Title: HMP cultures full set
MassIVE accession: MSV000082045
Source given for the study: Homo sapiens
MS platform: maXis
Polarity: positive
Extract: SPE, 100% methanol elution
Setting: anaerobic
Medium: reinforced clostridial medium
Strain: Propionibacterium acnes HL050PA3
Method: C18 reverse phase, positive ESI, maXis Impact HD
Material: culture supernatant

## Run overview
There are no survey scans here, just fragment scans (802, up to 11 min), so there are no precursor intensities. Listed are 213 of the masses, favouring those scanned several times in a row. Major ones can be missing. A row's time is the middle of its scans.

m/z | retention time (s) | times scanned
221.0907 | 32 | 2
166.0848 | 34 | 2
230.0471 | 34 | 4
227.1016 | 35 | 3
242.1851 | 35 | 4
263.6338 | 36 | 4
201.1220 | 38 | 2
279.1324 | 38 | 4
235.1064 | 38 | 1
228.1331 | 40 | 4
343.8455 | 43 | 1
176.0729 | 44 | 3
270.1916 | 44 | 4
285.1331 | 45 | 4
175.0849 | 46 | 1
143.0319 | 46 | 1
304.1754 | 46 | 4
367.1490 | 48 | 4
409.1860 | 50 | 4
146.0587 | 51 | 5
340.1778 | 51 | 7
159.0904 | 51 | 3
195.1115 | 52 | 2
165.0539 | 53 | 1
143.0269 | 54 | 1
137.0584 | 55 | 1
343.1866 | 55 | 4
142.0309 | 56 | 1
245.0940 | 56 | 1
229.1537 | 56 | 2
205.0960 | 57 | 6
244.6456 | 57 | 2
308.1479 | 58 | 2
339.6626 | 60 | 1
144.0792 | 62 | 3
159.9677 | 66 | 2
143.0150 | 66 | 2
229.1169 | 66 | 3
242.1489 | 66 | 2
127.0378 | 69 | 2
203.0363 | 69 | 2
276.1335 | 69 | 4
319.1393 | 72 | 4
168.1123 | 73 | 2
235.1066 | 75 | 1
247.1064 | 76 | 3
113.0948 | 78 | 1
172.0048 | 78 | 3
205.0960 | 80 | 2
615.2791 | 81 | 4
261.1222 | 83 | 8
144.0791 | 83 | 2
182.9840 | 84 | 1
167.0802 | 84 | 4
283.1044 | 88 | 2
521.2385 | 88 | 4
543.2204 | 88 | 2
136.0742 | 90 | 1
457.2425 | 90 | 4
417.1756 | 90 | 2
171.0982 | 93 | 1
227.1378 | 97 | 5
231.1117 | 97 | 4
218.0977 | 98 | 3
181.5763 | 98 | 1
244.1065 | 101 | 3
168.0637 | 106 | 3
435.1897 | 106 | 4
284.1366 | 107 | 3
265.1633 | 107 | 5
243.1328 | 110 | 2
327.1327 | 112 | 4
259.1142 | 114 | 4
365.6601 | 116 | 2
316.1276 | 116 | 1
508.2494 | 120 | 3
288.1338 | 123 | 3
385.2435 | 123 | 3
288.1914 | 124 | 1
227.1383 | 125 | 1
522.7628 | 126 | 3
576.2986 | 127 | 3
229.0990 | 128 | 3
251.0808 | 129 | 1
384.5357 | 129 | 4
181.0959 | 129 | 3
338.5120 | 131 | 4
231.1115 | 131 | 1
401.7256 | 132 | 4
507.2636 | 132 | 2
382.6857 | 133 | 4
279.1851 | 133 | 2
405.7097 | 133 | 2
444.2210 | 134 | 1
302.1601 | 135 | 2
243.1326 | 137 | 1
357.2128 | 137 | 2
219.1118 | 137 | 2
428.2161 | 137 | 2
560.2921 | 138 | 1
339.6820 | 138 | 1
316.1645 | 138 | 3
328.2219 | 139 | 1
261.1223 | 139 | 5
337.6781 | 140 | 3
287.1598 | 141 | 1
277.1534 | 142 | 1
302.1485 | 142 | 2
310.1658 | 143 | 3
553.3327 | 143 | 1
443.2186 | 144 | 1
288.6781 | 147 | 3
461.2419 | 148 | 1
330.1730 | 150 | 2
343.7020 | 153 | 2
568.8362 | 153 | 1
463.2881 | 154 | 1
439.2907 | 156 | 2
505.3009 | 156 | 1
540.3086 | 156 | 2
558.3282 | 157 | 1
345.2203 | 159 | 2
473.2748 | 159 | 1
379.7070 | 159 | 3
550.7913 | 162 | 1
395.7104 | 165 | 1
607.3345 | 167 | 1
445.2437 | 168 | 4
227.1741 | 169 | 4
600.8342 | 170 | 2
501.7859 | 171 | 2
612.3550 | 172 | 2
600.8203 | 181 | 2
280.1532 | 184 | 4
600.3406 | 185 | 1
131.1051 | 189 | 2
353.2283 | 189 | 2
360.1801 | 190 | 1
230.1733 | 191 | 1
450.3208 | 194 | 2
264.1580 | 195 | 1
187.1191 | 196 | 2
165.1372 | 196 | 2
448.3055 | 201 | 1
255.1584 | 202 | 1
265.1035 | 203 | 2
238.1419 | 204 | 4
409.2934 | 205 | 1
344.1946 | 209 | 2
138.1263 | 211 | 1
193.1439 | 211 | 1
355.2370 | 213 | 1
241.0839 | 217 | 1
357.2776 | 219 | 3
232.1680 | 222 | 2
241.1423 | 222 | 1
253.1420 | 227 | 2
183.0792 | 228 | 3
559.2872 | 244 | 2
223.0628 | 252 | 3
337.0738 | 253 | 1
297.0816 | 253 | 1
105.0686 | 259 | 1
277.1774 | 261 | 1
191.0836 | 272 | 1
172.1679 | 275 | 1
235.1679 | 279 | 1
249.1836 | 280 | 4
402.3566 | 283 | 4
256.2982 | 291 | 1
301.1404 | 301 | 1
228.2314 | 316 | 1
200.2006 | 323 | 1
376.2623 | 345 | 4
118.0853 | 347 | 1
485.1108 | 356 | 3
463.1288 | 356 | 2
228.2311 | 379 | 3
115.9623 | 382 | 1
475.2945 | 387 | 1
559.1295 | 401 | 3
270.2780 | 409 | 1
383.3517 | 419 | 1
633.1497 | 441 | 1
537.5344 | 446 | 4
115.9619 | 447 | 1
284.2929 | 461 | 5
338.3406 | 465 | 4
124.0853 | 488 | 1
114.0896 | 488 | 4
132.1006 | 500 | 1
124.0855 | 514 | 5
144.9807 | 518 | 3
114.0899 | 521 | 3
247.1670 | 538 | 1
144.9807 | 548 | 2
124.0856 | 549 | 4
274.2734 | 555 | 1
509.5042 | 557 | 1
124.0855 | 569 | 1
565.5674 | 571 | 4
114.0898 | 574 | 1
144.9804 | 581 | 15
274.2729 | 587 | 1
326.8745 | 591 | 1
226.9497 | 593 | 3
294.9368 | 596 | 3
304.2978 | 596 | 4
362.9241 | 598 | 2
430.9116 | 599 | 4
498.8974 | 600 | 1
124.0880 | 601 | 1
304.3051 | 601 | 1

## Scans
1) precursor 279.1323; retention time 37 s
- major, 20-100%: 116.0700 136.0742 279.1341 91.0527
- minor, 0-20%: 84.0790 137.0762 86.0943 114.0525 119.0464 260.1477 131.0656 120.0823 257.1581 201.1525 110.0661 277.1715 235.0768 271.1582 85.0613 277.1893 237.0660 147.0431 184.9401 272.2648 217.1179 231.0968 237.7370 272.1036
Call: Tentatively tyrosyl-proline, NC(Cc1ccc(O)cc1)C(=O)N1CCCC1C(=O)O or a related isomer (C14H18N2O4, [M+H]+).
Candidates for C14H18N2O4 [M+H]+, with the chance of each:
- tyrosyl-proline, NC(Cc1ccc(O)cc1)C(=O)N1CCCC1C(=O)O, p=0.41
- other, p=0.59
Peak formulas, by exact mass:
- 91.0527 = C7H7+ loss of C7H12N2O4
- 116.0700 = C5H10NO2+ loss of C9H9NO2
- 136.0742 = C8H10NO+ loss of C6H9NO3
- 147.0431 = C9H7O2+ loss of C5H12N2O2
- 279.1341 = C14H19N2O4+ (precursor)

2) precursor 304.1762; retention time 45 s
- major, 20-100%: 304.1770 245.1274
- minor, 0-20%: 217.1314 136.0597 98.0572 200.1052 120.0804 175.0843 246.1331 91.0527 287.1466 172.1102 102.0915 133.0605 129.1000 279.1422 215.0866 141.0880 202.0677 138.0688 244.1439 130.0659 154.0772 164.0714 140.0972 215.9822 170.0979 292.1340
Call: [M+H]+ of C15H21N5O2; probably N=C(N)NCCCC1NC(=O)C(Cc2ccccc2)NC1=O or a near isomer.
Peak formulas, by exact mass:
- 91.0527 = C7H7+
- 102.0915 = C5H12NO+
- 120.0804 = C8H10N+ loss of C7H12N4O2
- 130.0659 = C9H8N+ loss of C6H14N4O2
- 164.0714 = C9H10NO2+ loss of C6H12N4
- 175.0843 = C8H9N5+•
- 244.1439 = C14H18N3O+ loss of CH4N2O
- 245.1274 = C14H17N2O2+ loss of CH5N3
- 304.1770 = C15H22N5O2+ (precursor)

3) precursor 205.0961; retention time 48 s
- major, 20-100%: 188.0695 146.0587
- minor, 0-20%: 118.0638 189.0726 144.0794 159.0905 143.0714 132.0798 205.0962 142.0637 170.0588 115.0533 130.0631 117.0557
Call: Putatively Tryptophan (C11H12N2O2, [M+H]+): NC(Cc1c[nH]c2ccccc12)C(=O)O The isomer O=C(O)CNCc1c[nH]c2ccccc12 fits about as well.
Peak formulas, by exact mass:
- 115.0533 = C9H7+ loss of C2H6N2O2
- 118.0638 = C8H8N+ loss of C3H5NO2
- 132.0798 = C9H10N+ loss of C2H3NO2
- 142.0637 = C10H8N+ loss of CH5NO2
- 144.0794 = C10H10N+ loss of CH3NO2
- 146.0587 = C9H8NO+ loss of C2H5NO
- 159.0905 = C10H11N2+ loss of CH2O2
- 170.0588 = C11H8NO+ loss of H2O + NH3
- 188.0695 = C11H10NO2+ loss of NH3
- 205.0962 = C11H13N2O2+ (precursor)

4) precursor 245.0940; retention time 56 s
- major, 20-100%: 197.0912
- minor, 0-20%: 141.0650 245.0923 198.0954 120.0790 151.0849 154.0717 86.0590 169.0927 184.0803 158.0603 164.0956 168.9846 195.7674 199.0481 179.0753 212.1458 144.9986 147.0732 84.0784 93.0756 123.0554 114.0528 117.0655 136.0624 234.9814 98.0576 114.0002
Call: Tentatively CSCCC1NC(=O)C2CC(O)CN2C1=O or a related isomer (C10H16N2O3S, [M+H]+).
Peak formulas, by exact mass:
- 86.0590 = C4H8NO+ loss of C6H9NO2S
- 141.0650 = C6H9N2O2+ loss of C4H8OS
- 151.0849 = C8H11N2O+ loss of C2H6O2S
- 158.0603 = C10H8NO+
- 197.0912 = C9H13N2O3+ loss of CH4S
- 245.0923 = C10H17N2O3S+ (precursor)

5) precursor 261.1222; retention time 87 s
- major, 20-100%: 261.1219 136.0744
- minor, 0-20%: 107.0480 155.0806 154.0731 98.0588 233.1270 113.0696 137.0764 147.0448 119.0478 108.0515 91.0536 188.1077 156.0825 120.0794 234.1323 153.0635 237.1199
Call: Level 3: C14H16N2O3 | [M+H]+ | cyclo(tyrosyl-prolyl) or isomer | O=C1C(Cc2ccc(O)cc2)N=C(O)C2CCCN12.
Peak formulas, by exact mass:
- 91.0536 = C7H7+ loss of C7H10N2O3
- 98.0588 = C5H8NO+ loss of C9H9NO2
- 107.0480 = C7H7O+ loss of C7H10N2O2
- 113.0696 = C5H9N2O+ loss of C9H8O2
- 119.0478 = C8H7O+ loss of C6H10N2O2
- 136.0744 = C8H10NO+ loss of C6H7NO2
- 147.0448 = C9H7O2+ loss of C5H10N2O
- 154.0731 = C7H10N2O2+•
- 155.0806 = C7H11N2O2+ loss of C7H6O
- 188.1077 = C12H14NO+ loss of C2H3NO2
- 233.1270 = C13H17N2O2+ loss of CO
- 261.1219 = C14H17N2O3+ (precursor)

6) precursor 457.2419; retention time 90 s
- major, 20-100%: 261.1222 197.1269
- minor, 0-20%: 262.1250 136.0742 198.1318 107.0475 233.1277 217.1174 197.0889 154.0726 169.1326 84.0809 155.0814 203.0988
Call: Tentatively Mabetailiamide, CC(C)C1NC(=O)C2CCCN2C(=O)C(Cc2ccc(O)cc2)NC(=O)C2CCCN2C1=O or a related isomer (C24H32N4O5, [M+H]+). Class: Carboxylic acids and derivatives.
Peak formulas, by exact mass:
- 197.1269 = C10H17N2O2+
- 261.1222 = C14H17N2O3+ loss of C10H16N2O2

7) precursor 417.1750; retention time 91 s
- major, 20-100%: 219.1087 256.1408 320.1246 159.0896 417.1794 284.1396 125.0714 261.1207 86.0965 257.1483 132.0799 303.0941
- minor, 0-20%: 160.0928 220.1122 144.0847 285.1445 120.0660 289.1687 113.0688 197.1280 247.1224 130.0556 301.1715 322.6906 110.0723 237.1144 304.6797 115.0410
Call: Tentatively O=C(O)CC(NC(=O)C(Cc1c[nH]c2ccccc12)NC(=O)C1CCCN1)C(=O)O or a related isomer (C20H24N4O6, [M+H]+).
Peak formulas, by exact mass:
- 86.0965 = C5H12N+
- 115.0410 = C8H5N+•
- 120.0660 = C4H10NO3+
- 125.0714 = C6H9N2O+
- 132.0799 = C9H10N+
- 197.1280 = C10H17N2O2+
- 219.1087 = C7H15N4O4+ loss of C13H10O2
- 247.1224 = C17H15N2+ loss of C3H10N2O6
- 256.1408 = C12H20N2O4+•
- 257.1483 = C12H21N2O4+ loss of C8H4N2O2
- 284.1396 = C16H18N3O2+ loss of C4H7NO4
- 417.1794 = C20H25N4O6+ (precursor)

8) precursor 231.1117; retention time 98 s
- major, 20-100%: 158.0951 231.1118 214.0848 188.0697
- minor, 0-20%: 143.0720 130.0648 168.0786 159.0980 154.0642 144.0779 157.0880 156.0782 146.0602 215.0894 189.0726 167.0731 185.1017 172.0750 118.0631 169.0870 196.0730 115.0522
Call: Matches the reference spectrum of Tetrahydroharman-3-carboxylic acid. Formula C13H14N2O2, ion [M+H]+, structure CC1NC(C(=O)O)Cc2c1[nH]c1ccccc21.
Peak formulas, by exact mass:
- 130.0648 = C9H8N+ indolylmethyl (quinolinium)
- 143.0720 = C10H9N+•
- 146.0602 = C9H8NO+ loss of C4H7NO
- 154.0642 = C11H8N+ loss of C2H7NO2
- 158.0951 = C11H12N+ loss of C2H3NO2
- 172.0750 = C11H10NO+ loss of C2H5NO
- 188.0697 = C11H10NO2+ loss of C2H5N
- 214.0848 = C13H12NO2+ loss of NH3
- 231.1118 = C13H15N2O2+ (precursor)

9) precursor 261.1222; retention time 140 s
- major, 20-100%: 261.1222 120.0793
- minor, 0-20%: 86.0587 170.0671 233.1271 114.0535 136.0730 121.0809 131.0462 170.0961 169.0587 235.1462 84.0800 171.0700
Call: Tentative: cyclo(Phe-4-Hyp) (C14H16N2O3, [M+H]+), O=C1NC(Cc2ccccc2)C(=O)N2CC(O)CC12, or a close isomer.
Peak formulas, by exact mass:
- 114.0535 = C5H8NO2+ loss of C9H9NO
- 120.0793 = C8H10N+ loss of C6H7NO3
- 170.0671 = C7H10N2O3+•
- 233.1271 = C13H17N2O2+ loss of CO
- 261.1222 = C14H17N2O3+ (precursor)

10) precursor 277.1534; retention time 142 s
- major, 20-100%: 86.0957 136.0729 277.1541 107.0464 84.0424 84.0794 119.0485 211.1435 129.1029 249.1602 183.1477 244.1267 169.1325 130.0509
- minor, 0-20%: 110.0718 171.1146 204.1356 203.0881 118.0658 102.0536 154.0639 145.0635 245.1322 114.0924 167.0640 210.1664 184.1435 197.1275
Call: Tentatively Cyclo(Tyr-Leu), CC(C)CC1NC(=O)C(Cc2ccc(O)cc2)NC1=O or a related isomer (C15H20N2O3, [M+H]+).
Candidates for C15H20N2O3 [M+H]+, with the chance of each:
- Cyclo(Tyr-Leu), CC(C)CC1NC(=O)C(Cc2ccc(O)cc2)NC1=O, p=0.42
- CCC(C)C1NC(=O)C(Cc2ccc(O)cc2)NC1=O, p=0.11
- other, p=0.47
Peak formulas, by exact mass:
- 84.0794 = C5H10N+ loss of C10H11NO3
- 86.0957 = C5H12N+ loss of C10H9NO3
- 102.0536 = C4H8NO2+ loss of C11H13NO
- 118.0658 = C8H8N+ loss of C7H13NO3
- 119.0485 = C8H7O+ loss of C7H14N2O2
- 129.1029 = C6H13N2O+ loss of C9H8O2
- 145.0635 = C10H9O+ loss of C5H12N2O2
- 169.1325 = C9H17N2O+ loss of C6H4O2
- 197.1275 = C10H17N2O2+ loss of C5H4O
- 211.1435 = C11H19N2O2+ loss of C4H2O
- 249.1602 = C14H21N2O2+ loss of CO
- 277.1541 = C15H21N2O3+ (precursor)

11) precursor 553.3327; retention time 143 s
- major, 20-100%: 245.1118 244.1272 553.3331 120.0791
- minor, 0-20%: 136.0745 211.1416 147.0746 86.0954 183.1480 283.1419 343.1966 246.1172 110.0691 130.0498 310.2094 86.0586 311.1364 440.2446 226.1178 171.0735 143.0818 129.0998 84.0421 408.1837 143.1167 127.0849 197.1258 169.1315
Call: Tentatively CC(C)CC(N)C(=O)N1CCCC1C(=O)NC(C(=O)N1CCCC1C(=O)NC(CCC(N)=O)C(=O)O)C(C)C or a related isomer (C26H44N6O7, [M+H]+).
Peak formulas, by exact mass:
- 86.0954 = C5H12N+
- 130.0498 = C5H8NO3+
- 136.0745 = C8H10NO+
- 143.0818 = C6H11N2O2+
- 183.1480 = C10H19N2O+
- 211.1416 = C9H17N5O+•
- 226.1178 = C10H16N3O3+
- 245.1118 = C10H17N2O5+
- 343.1966 = C15H27N4O5+
- 553.3331 = C26H45N6O7+ (precursor)

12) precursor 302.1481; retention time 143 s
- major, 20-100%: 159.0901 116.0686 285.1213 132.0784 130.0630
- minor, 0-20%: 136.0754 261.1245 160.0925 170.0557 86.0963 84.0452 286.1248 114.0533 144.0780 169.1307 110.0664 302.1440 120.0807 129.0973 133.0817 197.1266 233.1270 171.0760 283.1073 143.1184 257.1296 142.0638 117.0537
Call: [M+H]+ of C16H19N3O3; probably trp-pro, NC(Cc1c[nH]c2ccccc12)C(=O)N1CCCC1C(=O)O or a near isomer.
Peak formulas, by exact mass:
- 84.0452 = C4H6NO+
- 86.0963 = C5H12N+
- 120.0807 = C8H10N+ loss of C8H10N2O3
- 136.0754 = C8H10NO+ loss of C8H10N2O2
- 142.0638 = C10H8N+ loss of C6H12N2O3
- 143.1184 = C7H15N2O+ loss of C9H5NO2
- 159.0901 = C10H11N2+ loss of C6H9NO3
- 170.0557 = C6H8N3O3+ loss of C10H12
- 171.0760 = C7H11N2O3+ loss of C9H9N
- 197.1266 = C10H17N2O2+ loss of C6H3NO
- 233.1270 = C13H17N2O2+ loss of C3H3NO
- 257.1296 = C15H17N2O2+ loss of CH3NO
- 261.1245 = C14H17N2O3+ loss of C2H3N
- 285.1213 = C16H17N2O3+ loss of NH3

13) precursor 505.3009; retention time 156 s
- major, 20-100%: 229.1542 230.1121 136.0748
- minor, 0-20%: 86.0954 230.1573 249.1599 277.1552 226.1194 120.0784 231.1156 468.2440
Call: Tentatively CCC(C)C(NC(=O)C1CCCN1C(=O)C(NC(=O)C(N)Cc1ccc(O)cc1)C(C)CC)C(=O)O or a related isomer (C26H40N4O6, [M+H]+).
Candidates for C26H40N4O6 [M+H]+, with the chance of each:
- CCC(C)C(NC(=O)C1CCCN1C(=O)C(NC(=O)C(N)Cc1ccc(O)cc1)C(C)CC)C(=O)O, p=0.38
- CCC(C)C(NC(=O)C1CCCN1C(=O)C(CC(C)C)NC(=O)C(N)Cc1ccc(O)cc1)C(=O)O (in silico), p=0.03
- CCC(C)C(NC(=O)C(N)Cc1ccc(O)cc1)C(=O)N1CCCC1C(=O)NC(CC(C)C)C(=O)O (in silico), p=0.03
- other, p=0.56
Peak formulas, by exact mass:
- 86.0954 = C5H12N+
- 136.0748 = C8H10NO+
- 229.1542 = C11H21N2O3+
- 230.1121 = C9H16N3O4+
- 249.1599 = C14H21N2O2+
- 277.1552 = C15H21N2O3+

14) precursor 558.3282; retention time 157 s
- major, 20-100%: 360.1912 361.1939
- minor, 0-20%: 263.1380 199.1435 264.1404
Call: [M+H]+ of C29H43N5O6; probably CC(C)C(N)C(=O)NC(C(=O)N1CCCC1C(=O)N1CCCC1C(=O)NC(Cc1ccccc1)C(=O)O)C(C)C or a near isomer.
Peak formulas, by exact mass:
- 263.1380 = C14H19N2O3+
- 360.1912 = C19H26N3O4+ loss of C10H18N2O2

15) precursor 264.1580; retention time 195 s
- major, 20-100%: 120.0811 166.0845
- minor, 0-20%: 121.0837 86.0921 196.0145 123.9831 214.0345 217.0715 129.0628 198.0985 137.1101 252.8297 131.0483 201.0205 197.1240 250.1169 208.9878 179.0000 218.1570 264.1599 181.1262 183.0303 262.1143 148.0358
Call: Tentatively Phe-C6:0, CCCCCC(=O)NC(Cc1ccccc1)C(=O)O or a related isomer (C15H21NO3, [M+H]+).
Candidates for C15H21NO3 [M+H]+, with the chance of each:
- Phe-C6:0, CCCCCC(=O)NC(Cc1ccccc1)C(=O)O, p=0.39
- 2-(4-methylpentanoylamino)-3-phenylpropanoic acid, CC(C)CCC(=O)NC(Cc1ccccc1)C(=O)O, p=0.20
- other, p=0.41
Peak formulas, by exact mass:
- 120.0811 = C8H10N+ loss of C7H12O3
- 131.0483 = C9H7O+ loss of C6H15NO2
- 166.0845 = C9H12NO2+ loss of C6H10O
- 264.1599 = C15H22NO3+ (precursor)

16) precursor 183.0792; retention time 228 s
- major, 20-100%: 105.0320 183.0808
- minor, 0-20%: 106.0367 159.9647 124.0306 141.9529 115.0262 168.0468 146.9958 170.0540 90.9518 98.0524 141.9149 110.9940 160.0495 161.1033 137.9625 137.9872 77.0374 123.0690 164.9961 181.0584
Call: [M+H]+ of C13H10O, probably Benzophenone, O=C(c1ccccc1)c1ccccc1. A better scan would help confirm this.
Candidates for C13H10O [M+H]+, with the chance of each:
- Benzophenone, O=C(c1ccccc1)c1ccccc1, p=0.86
- other, p=0.14
Peak formulas, by exact mass:
- 105.0320 = C7H5O+ benzoyl
- 183.0808 = C13H11O+ (precursor)

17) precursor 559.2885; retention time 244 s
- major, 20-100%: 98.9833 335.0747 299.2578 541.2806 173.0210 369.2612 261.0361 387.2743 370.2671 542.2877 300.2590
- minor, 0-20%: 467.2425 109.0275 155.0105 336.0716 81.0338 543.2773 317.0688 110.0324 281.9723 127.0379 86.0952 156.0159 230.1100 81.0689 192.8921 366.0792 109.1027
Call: Probably LPI 15:0, C24H47O12P, as [M+H]+.
Peak formulas, by exact mass:
- 81.0338 = C5H5O+
- 81.0689 = C6H9+
- 98.9833 = H4O4P+
- 109.0275 = C6H5O2+
- 127.0379 = C6H7O3+
- 155.0105 = C3H8O5P+
- 173.0210 = C3H10O6P+
- 261.0361 = C6H14O9P+
- 299.2578 = C18H35O3+
- 335.0747 = C9H20O11P+
- 369.2612 = C21H37O5+
- 387.2743 = C21H39O6+ loss of C3H9O6P
- 467.2425 = C21H40O9P+ loss of C3H8O3

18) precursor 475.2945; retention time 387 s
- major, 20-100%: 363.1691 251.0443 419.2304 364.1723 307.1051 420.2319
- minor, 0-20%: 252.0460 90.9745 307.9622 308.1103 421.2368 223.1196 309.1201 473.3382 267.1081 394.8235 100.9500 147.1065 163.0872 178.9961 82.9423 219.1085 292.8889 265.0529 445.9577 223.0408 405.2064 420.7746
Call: [M+H]+ of C28H43O4P; best candidate, uncertain: bis(2,4-ditert-butylphenyl) hydrogen phosphate, CC(C)(C)c1ccc(OP(=O)(O)Oc2ccc(C(C)(C)C)cc2C(C)(C)C)c(C(C)(C)C)c1. A better scan would help confirm this.
Candidates for C28H43O4P [M+H]+, with the chance of each:
- bis(2,4-ditert-butylphenyl) hydrogen phosphate, CC(C)(C)c1ccc(OP(=O)(O)Oc2ccc(C(C)(C)C)cc2C(C)(C)C)c(C(C)(C)C)c1, p=0.52
- bis(3,5-ditert-butylphenyl) hydrogen phosphate, CC(C)(C)c1cc(OP(=O)(O)Oc2cc(C(C)(C)C)cc(C(C)(C)C)c2)cc(C(C)(C)C)c1, p=0.03
- other, p=0.45
Peak formulas, by exact mass:
- 251.0443 = C12H12O4P+
- 363.1691 = C20H28O4P+ loss of C8H16
- 419.2304 = C24H36O4P+ loss of C4H8

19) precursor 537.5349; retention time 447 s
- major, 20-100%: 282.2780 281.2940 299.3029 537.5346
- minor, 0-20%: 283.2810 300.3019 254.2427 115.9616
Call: Tentatively N-[2-(hexadecanoylamino)ethyl]hexadecanamide, CCCCCCCCCCCCCCCC(=O)NCCNC(=O)CCCCCCCCCCCCCCC or a related isomer (C34H68N2O2, [M+H]+).
Peak formulas, by exact mass:
- 281.2940 = C18H37N2+
- 282.2780 = C18H36NO+
- 299.3029 = C18H39N2O+
- 537.5346 = C34H69N2O2+ (precursor)

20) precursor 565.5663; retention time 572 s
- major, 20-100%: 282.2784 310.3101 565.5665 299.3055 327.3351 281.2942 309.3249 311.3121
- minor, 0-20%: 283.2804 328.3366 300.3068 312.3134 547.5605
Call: [M+H]+ of C36H72N2O2; probably N-[2-(hexadecanoylamino)ethyl]octadecanamide, CCCCCCCCCCCCCCCCCC(=O)NCCNC(=O)CCCCCCCCCCCCCCC or a near isomer.
Peak formulas, by exact mass:
- 281.2942 = C18H37N2+
- 282.2784 = C18H36NO+
- 299.3055 = C18H39N2O+
- 309.3249 = C20H41N2+
- 310.3101 = C20H40NO+
- 327.3351 = C20H43N2O+
- 565.5665 = C36H73N2O2+ (precursor)

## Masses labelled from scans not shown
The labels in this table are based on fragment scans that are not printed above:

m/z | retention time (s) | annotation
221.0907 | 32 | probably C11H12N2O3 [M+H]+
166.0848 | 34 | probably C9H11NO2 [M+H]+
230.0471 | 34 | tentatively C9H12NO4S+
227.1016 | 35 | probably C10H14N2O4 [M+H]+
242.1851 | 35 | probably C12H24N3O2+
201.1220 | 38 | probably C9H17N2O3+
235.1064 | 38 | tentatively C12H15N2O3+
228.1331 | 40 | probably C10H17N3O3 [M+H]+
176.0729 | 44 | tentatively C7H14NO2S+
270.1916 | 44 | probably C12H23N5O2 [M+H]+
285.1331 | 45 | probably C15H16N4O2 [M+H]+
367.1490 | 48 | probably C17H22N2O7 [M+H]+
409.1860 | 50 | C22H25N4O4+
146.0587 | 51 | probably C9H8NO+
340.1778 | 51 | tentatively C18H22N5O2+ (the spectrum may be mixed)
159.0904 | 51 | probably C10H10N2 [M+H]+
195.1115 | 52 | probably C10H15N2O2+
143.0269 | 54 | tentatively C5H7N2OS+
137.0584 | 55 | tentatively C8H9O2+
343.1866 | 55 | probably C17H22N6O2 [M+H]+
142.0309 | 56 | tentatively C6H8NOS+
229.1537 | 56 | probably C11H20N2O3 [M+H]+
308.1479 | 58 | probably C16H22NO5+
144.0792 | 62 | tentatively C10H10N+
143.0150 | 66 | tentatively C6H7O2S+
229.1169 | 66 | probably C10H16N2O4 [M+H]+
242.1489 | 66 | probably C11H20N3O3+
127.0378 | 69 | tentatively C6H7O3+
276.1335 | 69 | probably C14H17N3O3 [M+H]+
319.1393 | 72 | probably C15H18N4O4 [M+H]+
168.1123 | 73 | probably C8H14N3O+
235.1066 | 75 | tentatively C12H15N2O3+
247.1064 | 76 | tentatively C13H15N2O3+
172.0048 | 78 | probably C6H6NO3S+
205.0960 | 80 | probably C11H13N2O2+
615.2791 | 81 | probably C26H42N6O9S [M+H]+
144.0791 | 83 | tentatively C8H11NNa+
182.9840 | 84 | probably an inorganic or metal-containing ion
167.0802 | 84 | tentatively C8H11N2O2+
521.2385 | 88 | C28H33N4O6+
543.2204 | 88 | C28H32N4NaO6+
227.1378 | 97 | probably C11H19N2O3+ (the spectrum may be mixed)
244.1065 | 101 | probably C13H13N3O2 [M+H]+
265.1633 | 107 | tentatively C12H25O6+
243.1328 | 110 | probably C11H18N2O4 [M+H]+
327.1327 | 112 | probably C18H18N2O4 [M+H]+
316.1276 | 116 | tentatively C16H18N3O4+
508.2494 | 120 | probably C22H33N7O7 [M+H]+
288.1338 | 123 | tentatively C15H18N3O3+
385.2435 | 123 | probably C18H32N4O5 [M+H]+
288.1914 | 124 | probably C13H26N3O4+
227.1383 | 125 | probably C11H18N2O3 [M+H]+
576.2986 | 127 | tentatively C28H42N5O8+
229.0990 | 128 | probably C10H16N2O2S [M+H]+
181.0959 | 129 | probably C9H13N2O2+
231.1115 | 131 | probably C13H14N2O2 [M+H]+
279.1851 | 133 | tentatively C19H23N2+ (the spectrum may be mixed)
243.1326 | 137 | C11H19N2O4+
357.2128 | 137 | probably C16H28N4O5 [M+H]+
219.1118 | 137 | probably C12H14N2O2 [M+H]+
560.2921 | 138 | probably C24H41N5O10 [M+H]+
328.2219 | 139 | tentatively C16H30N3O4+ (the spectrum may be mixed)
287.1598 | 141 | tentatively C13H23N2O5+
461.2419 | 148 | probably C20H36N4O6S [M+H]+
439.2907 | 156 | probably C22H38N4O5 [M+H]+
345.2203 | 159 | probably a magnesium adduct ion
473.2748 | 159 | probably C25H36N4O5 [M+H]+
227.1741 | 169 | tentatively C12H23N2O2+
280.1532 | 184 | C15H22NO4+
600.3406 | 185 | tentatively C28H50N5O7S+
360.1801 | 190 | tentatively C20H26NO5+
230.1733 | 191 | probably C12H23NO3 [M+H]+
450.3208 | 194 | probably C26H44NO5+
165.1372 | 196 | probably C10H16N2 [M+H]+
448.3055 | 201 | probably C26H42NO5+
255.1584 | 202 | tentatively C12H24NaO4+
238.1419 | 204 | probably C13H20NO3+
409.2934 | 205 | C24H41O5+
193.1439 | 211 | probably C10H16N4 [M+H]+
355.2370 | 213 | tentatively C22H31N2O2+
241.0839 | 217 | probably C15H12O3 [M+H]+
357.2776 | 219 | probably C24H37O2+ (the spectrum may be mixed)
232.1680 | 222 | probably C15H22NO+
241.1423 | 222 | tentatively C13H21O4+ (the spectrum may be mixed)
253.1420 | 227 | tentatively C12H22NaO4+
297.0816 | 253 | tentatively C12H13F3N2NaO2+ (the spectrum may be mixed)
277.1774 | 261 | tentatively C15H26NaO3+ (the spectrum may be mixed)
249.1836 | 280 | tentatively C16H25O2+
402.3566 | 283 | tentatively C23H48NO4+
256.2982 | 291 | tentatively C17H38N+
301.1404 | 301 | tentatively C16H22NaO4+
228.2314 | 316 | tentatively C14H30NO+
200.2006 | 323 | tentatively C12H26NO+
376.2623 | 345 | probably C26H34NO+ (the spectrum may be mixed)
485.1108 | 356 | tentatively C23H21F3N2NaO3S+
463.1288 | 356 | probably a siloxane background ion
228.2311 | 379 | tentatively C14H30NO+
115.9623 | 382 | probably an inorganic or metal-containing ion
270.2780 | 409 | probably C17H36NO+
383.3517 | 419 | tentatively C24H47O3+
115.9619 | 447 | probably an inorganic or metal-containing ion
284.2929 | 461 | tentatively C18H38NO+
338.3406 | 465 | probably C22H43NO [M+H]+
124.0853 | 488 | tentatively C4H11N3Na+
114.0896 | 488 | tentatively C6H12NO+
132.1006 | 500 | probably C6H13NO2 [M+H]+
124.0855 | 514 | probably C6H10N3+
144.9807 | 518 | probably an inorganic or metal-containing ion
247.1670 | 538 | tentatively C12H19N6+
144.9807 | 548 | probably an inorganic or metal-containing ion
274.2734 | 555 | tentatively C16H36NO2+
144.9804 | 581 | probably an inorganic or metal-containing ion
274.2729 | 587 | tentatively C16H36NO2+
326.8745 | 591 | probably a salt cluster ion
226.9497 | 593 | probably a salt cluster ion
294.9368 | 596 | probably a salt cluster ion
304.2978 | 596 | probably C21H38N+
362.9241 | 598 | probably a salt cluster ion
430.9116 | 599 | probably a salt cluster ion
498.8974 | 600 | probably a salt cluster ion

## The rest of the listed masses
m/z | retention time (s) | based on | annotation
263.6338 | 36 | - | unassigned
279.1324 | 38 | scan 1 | tentatively tyrosyl-proline or an isomer, C14H18N2O4 [M+H]+
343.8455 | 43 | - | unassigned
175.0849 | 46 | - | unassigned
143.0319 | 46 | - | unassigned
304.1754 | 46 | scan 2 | likely N=C(N)NCCCC1NC(=O)C(Cc2ccccc2)NC1=O or an isomer, C15H21N5O2 [M+H]+
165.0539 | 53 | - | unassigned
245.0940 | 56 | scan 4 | tentatively CSCCC1NC(=O)C2CC(O)CN2C1=O or an isomer, C10H16N2O3S [M+H]+
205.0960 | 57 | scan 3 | putatively Tryptophan or an isomer, C11H12N2O2 [M+H]+
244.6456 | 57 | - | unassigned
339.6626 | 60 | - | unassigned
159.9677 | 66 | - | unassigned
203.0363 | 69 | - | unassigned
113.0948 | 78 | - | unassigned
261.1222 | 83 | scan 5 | tentatively cyclo(tyrosyl-prolyl) or an isomer, C14H16N2O3 [M+H]+
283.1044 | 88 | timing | probably [M+Na]+ of the molecule that gives 261.1222 (tentatively cyclo(tyrosyl-prolyl) or an isomer)
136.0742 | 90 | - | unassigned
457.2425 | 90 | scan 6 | tentatively Mabetailiamide or an isomer, C24H32N4O5 [M+H]+
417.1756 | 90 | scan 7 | tentatively O=C(O)CC(NC(=O)C(Cc1c[nH]c2ccccc12)NC(=O)C1CCCN1)C(=O)O or an isomer, C20H24N4O6 [M+H]+
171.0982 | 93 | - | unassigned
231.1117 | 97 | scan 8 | putatively Tetrahydroharman-3-carboxylic acid, C13H14N2O2 [M+H]+
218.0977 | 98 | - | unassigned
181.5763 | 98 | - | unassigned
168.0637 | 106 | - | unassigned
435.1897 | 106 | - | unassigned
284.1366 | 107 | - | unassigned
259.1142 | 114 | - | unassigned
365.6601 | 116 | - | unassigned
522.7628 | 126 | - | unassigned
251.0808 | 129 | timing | probably [M+Na]+ of the molecule that gives 229.0990 (C10H16N2O2S)
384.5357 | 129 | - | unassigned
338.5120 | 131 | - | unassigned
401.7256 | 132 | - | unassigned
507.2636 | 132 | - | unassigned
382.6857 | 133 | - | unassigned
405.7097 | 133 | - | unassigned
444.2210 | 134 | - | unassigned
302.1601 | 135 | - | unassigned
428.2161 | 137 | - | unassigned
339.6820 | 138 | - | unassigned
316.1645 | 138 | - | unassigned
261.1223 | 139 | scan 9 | tentatively cyclo(Phe-4-Hyp) or an isomer, C14H16N2O3 [M+H]+
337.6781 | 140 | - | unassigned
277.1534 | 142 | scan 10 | tentatively Cyclo(Tyr-Leu) or an isomer, C15H20N2O3 [M+H]+
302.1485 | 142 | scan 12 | likely trp-pro or an isomer, C16H19N3O3 [M+H]+
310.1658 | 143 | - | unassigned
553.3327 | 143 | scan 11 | tentatively CC(C)CC(N)C(=O)N1CCCC1C(=O)NC(C(=O)N1CCCC1C(=O)NC(CCC(N)=O)C(=O)O)C(C)C or an isomer, C26H44N6O7 [M+H]+
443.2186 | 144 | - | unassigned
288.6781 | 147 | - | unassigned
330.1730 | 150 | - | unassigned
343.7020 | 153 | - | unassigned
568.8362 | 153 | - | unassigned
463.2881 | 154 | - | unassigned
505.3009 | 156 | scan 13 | tentatively CCC(C)C(NC(=O)C1CCCN1C(=O)C(NC(=O)C(N)Cc1ccc(O)cc1)C(C)CC)C(=O)O or an isomer, C26H40N4O6 [M+H]+
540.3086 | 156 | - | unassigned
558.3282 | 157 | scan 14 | likely CC(C)C(N)C(=O)NC(C(=O)N1CCCC1C(=O)N1CCCC1C(=O)NC(Cc1ccccc1)C(=O)O)C(C)C or an isomer, C29H43N5O6 [M+H]+
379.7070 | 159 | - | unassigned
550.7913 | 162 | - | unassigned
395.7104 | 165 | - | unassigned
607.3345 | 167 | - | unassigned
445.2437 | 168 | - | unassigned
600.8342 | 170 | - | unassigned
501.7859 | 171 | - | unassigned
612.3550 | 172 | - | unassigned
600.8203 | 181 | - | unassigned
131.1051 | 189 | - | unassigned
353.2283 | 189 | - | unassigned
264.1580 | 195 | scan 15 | tentatively Phe-C6:0 or an isomer, C15H21NO3 [M+H]+
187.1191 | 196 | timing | probably [M+Na]+ of the molecule that gives 165.1372 (C10H16N2)
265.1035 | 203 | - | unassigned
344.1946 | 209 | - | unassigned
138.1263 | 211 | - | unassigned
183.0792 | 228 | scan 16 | likely Benzophenone, C13H10O [M+H]+, usually a lab contaminant
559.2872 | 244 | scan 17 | likely LPI 15:0, C24H47O12P [M+H]+
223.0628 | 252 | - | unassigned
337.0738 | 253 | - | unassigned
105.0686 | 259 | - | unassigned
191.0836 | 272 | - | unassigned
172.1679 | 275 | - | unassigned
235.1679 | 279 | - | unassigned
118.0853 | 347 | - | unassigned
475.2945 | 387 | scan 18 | tentatively bis(2,4-ditert-butylphenyl) hydrogen phosphate, C28H43O4P [M+H]+, usually a lab contaminant
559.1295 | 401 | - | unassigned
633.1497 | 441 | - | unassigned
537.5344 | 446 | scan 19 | tentatively N-[2-(hexadecanoylamino)ethyl]hexadecanamide or an isomer, C34H68N2O2 [M+H]+, usually a lab contaminant
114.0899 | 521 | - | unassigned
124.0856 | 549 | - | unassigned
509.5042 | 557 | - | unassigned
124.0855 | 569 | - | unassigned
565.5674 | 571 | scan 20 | likely N-[2-(hexadecanoylamino)ethyl]octadecanamide or an isomer, C36H72N2O2 [M+H]+, usually a lab contaminant
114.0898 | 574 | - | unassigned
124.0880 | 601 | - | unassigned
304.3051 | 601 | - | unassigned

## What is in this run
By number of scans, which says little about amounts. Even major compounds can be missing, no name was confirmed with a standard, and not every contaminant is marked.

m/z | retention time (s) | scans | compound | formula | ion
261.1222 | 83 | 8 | tentatively cyclo(tyrosyl-prolyl) or an isomer | C14H16N2O3 | [M+H]+
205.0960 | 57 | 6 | putatively Tryptophan or an isomer | C11H12N2O2 | [M+H]+
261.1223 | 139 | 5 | tentatively cyclo(Phe-4-Hyp) or an isomer | C14H16N2O3 | [M+H]+
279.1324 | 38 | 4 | tentatively tyrosyl-proline or an isomer | C14H18N2O4 | [M+H]+
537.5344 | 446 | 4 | tentatively N-[2-(hexadecanoylamino)ethyl]hexadecanamide or an isomer, usually a lab contaminant | C34H68N2O2 | [M+H]+
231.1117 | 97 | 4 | putatively Tetrahydroharman-3-carboxylic acid | C13H14N2O2 | [M+H]+
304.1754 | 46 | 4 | likely N=C(N)NCCCC1NC(=O)C(Cc2ccccc2)NC1=O or an isomer | C15H21N5O2 | [M+H]+
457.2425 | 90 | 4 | tentatively Mabetailiamide or an isomer | C24H32N4O5 | [M+H]+
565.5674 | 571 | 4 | likely N-[2-(hexadecanoylamino)ethyl]octadecanamide or an isomer, usually a lab contaminant | C36H72N2O2 | [M+H]+
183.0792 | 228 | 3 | likely Benzophenone, usually a lab contaminant | C13H10O | [M+H]+
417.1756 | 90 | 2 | tentatively O=C(O)CC(NC(=O)C(Cc1c[nH]c2ccccc12)NC(=O)C1CCCN1)C(=O)O or an isomer | C20H24N4O6 | [M+H]+
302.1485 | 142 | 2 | likely trp-pro or an isomer | C16H19N3O3 | [M+H]+
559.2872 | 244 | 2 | likely LPI 15:0 | C24H47O12P | [M+H]+
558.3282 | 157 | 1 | likely CC(C)C(N)C(=O)NC(C(=O)N1CCCC1C(=O)N1CCCC1C(=O)NC(Cc1ccccc1)C(=O)O)C(C)C or an isomer | C29H43N5O6 | [M+H]+
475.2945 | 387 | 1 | tentatively bis(2,4-ditert-butylphenyl) hydrogen phosphate, usually a lab contaminant | C28H43O4P | [M+H]+
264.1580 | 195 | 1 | tentatively Phe-C6:0 or an isomer | C15H21NO3 | [M+H]+
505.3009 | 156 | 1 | tentatively CCC(C)C(NC(=O)C1CCCN1C(=O)C(NC(=O)C(N)Cc1ccc(O)cc1)C(C)CC)C(=O)O or an isomer | C26H40N4O6 | [M+H]+
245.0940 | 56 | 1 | tentatively CSCCC1NC(=O)C2CC(O)CN2C1=O or an isomer | C10H16N2O3S | [M+H]+
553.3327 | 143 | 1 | tentatively CC(C)CC(N)C(=O)N1CCCC1C(=O)NC(C(=O)N1CCCC1C(=O)NC(CCC(N)=O)C(=O)O)C(C)C or an isomer | C26H44N6O7 | [M+H]+
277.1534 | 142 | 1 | tentatively Cyclo(Tyr-Leu) or an isomer | C15H20N2O3 | [M+H]+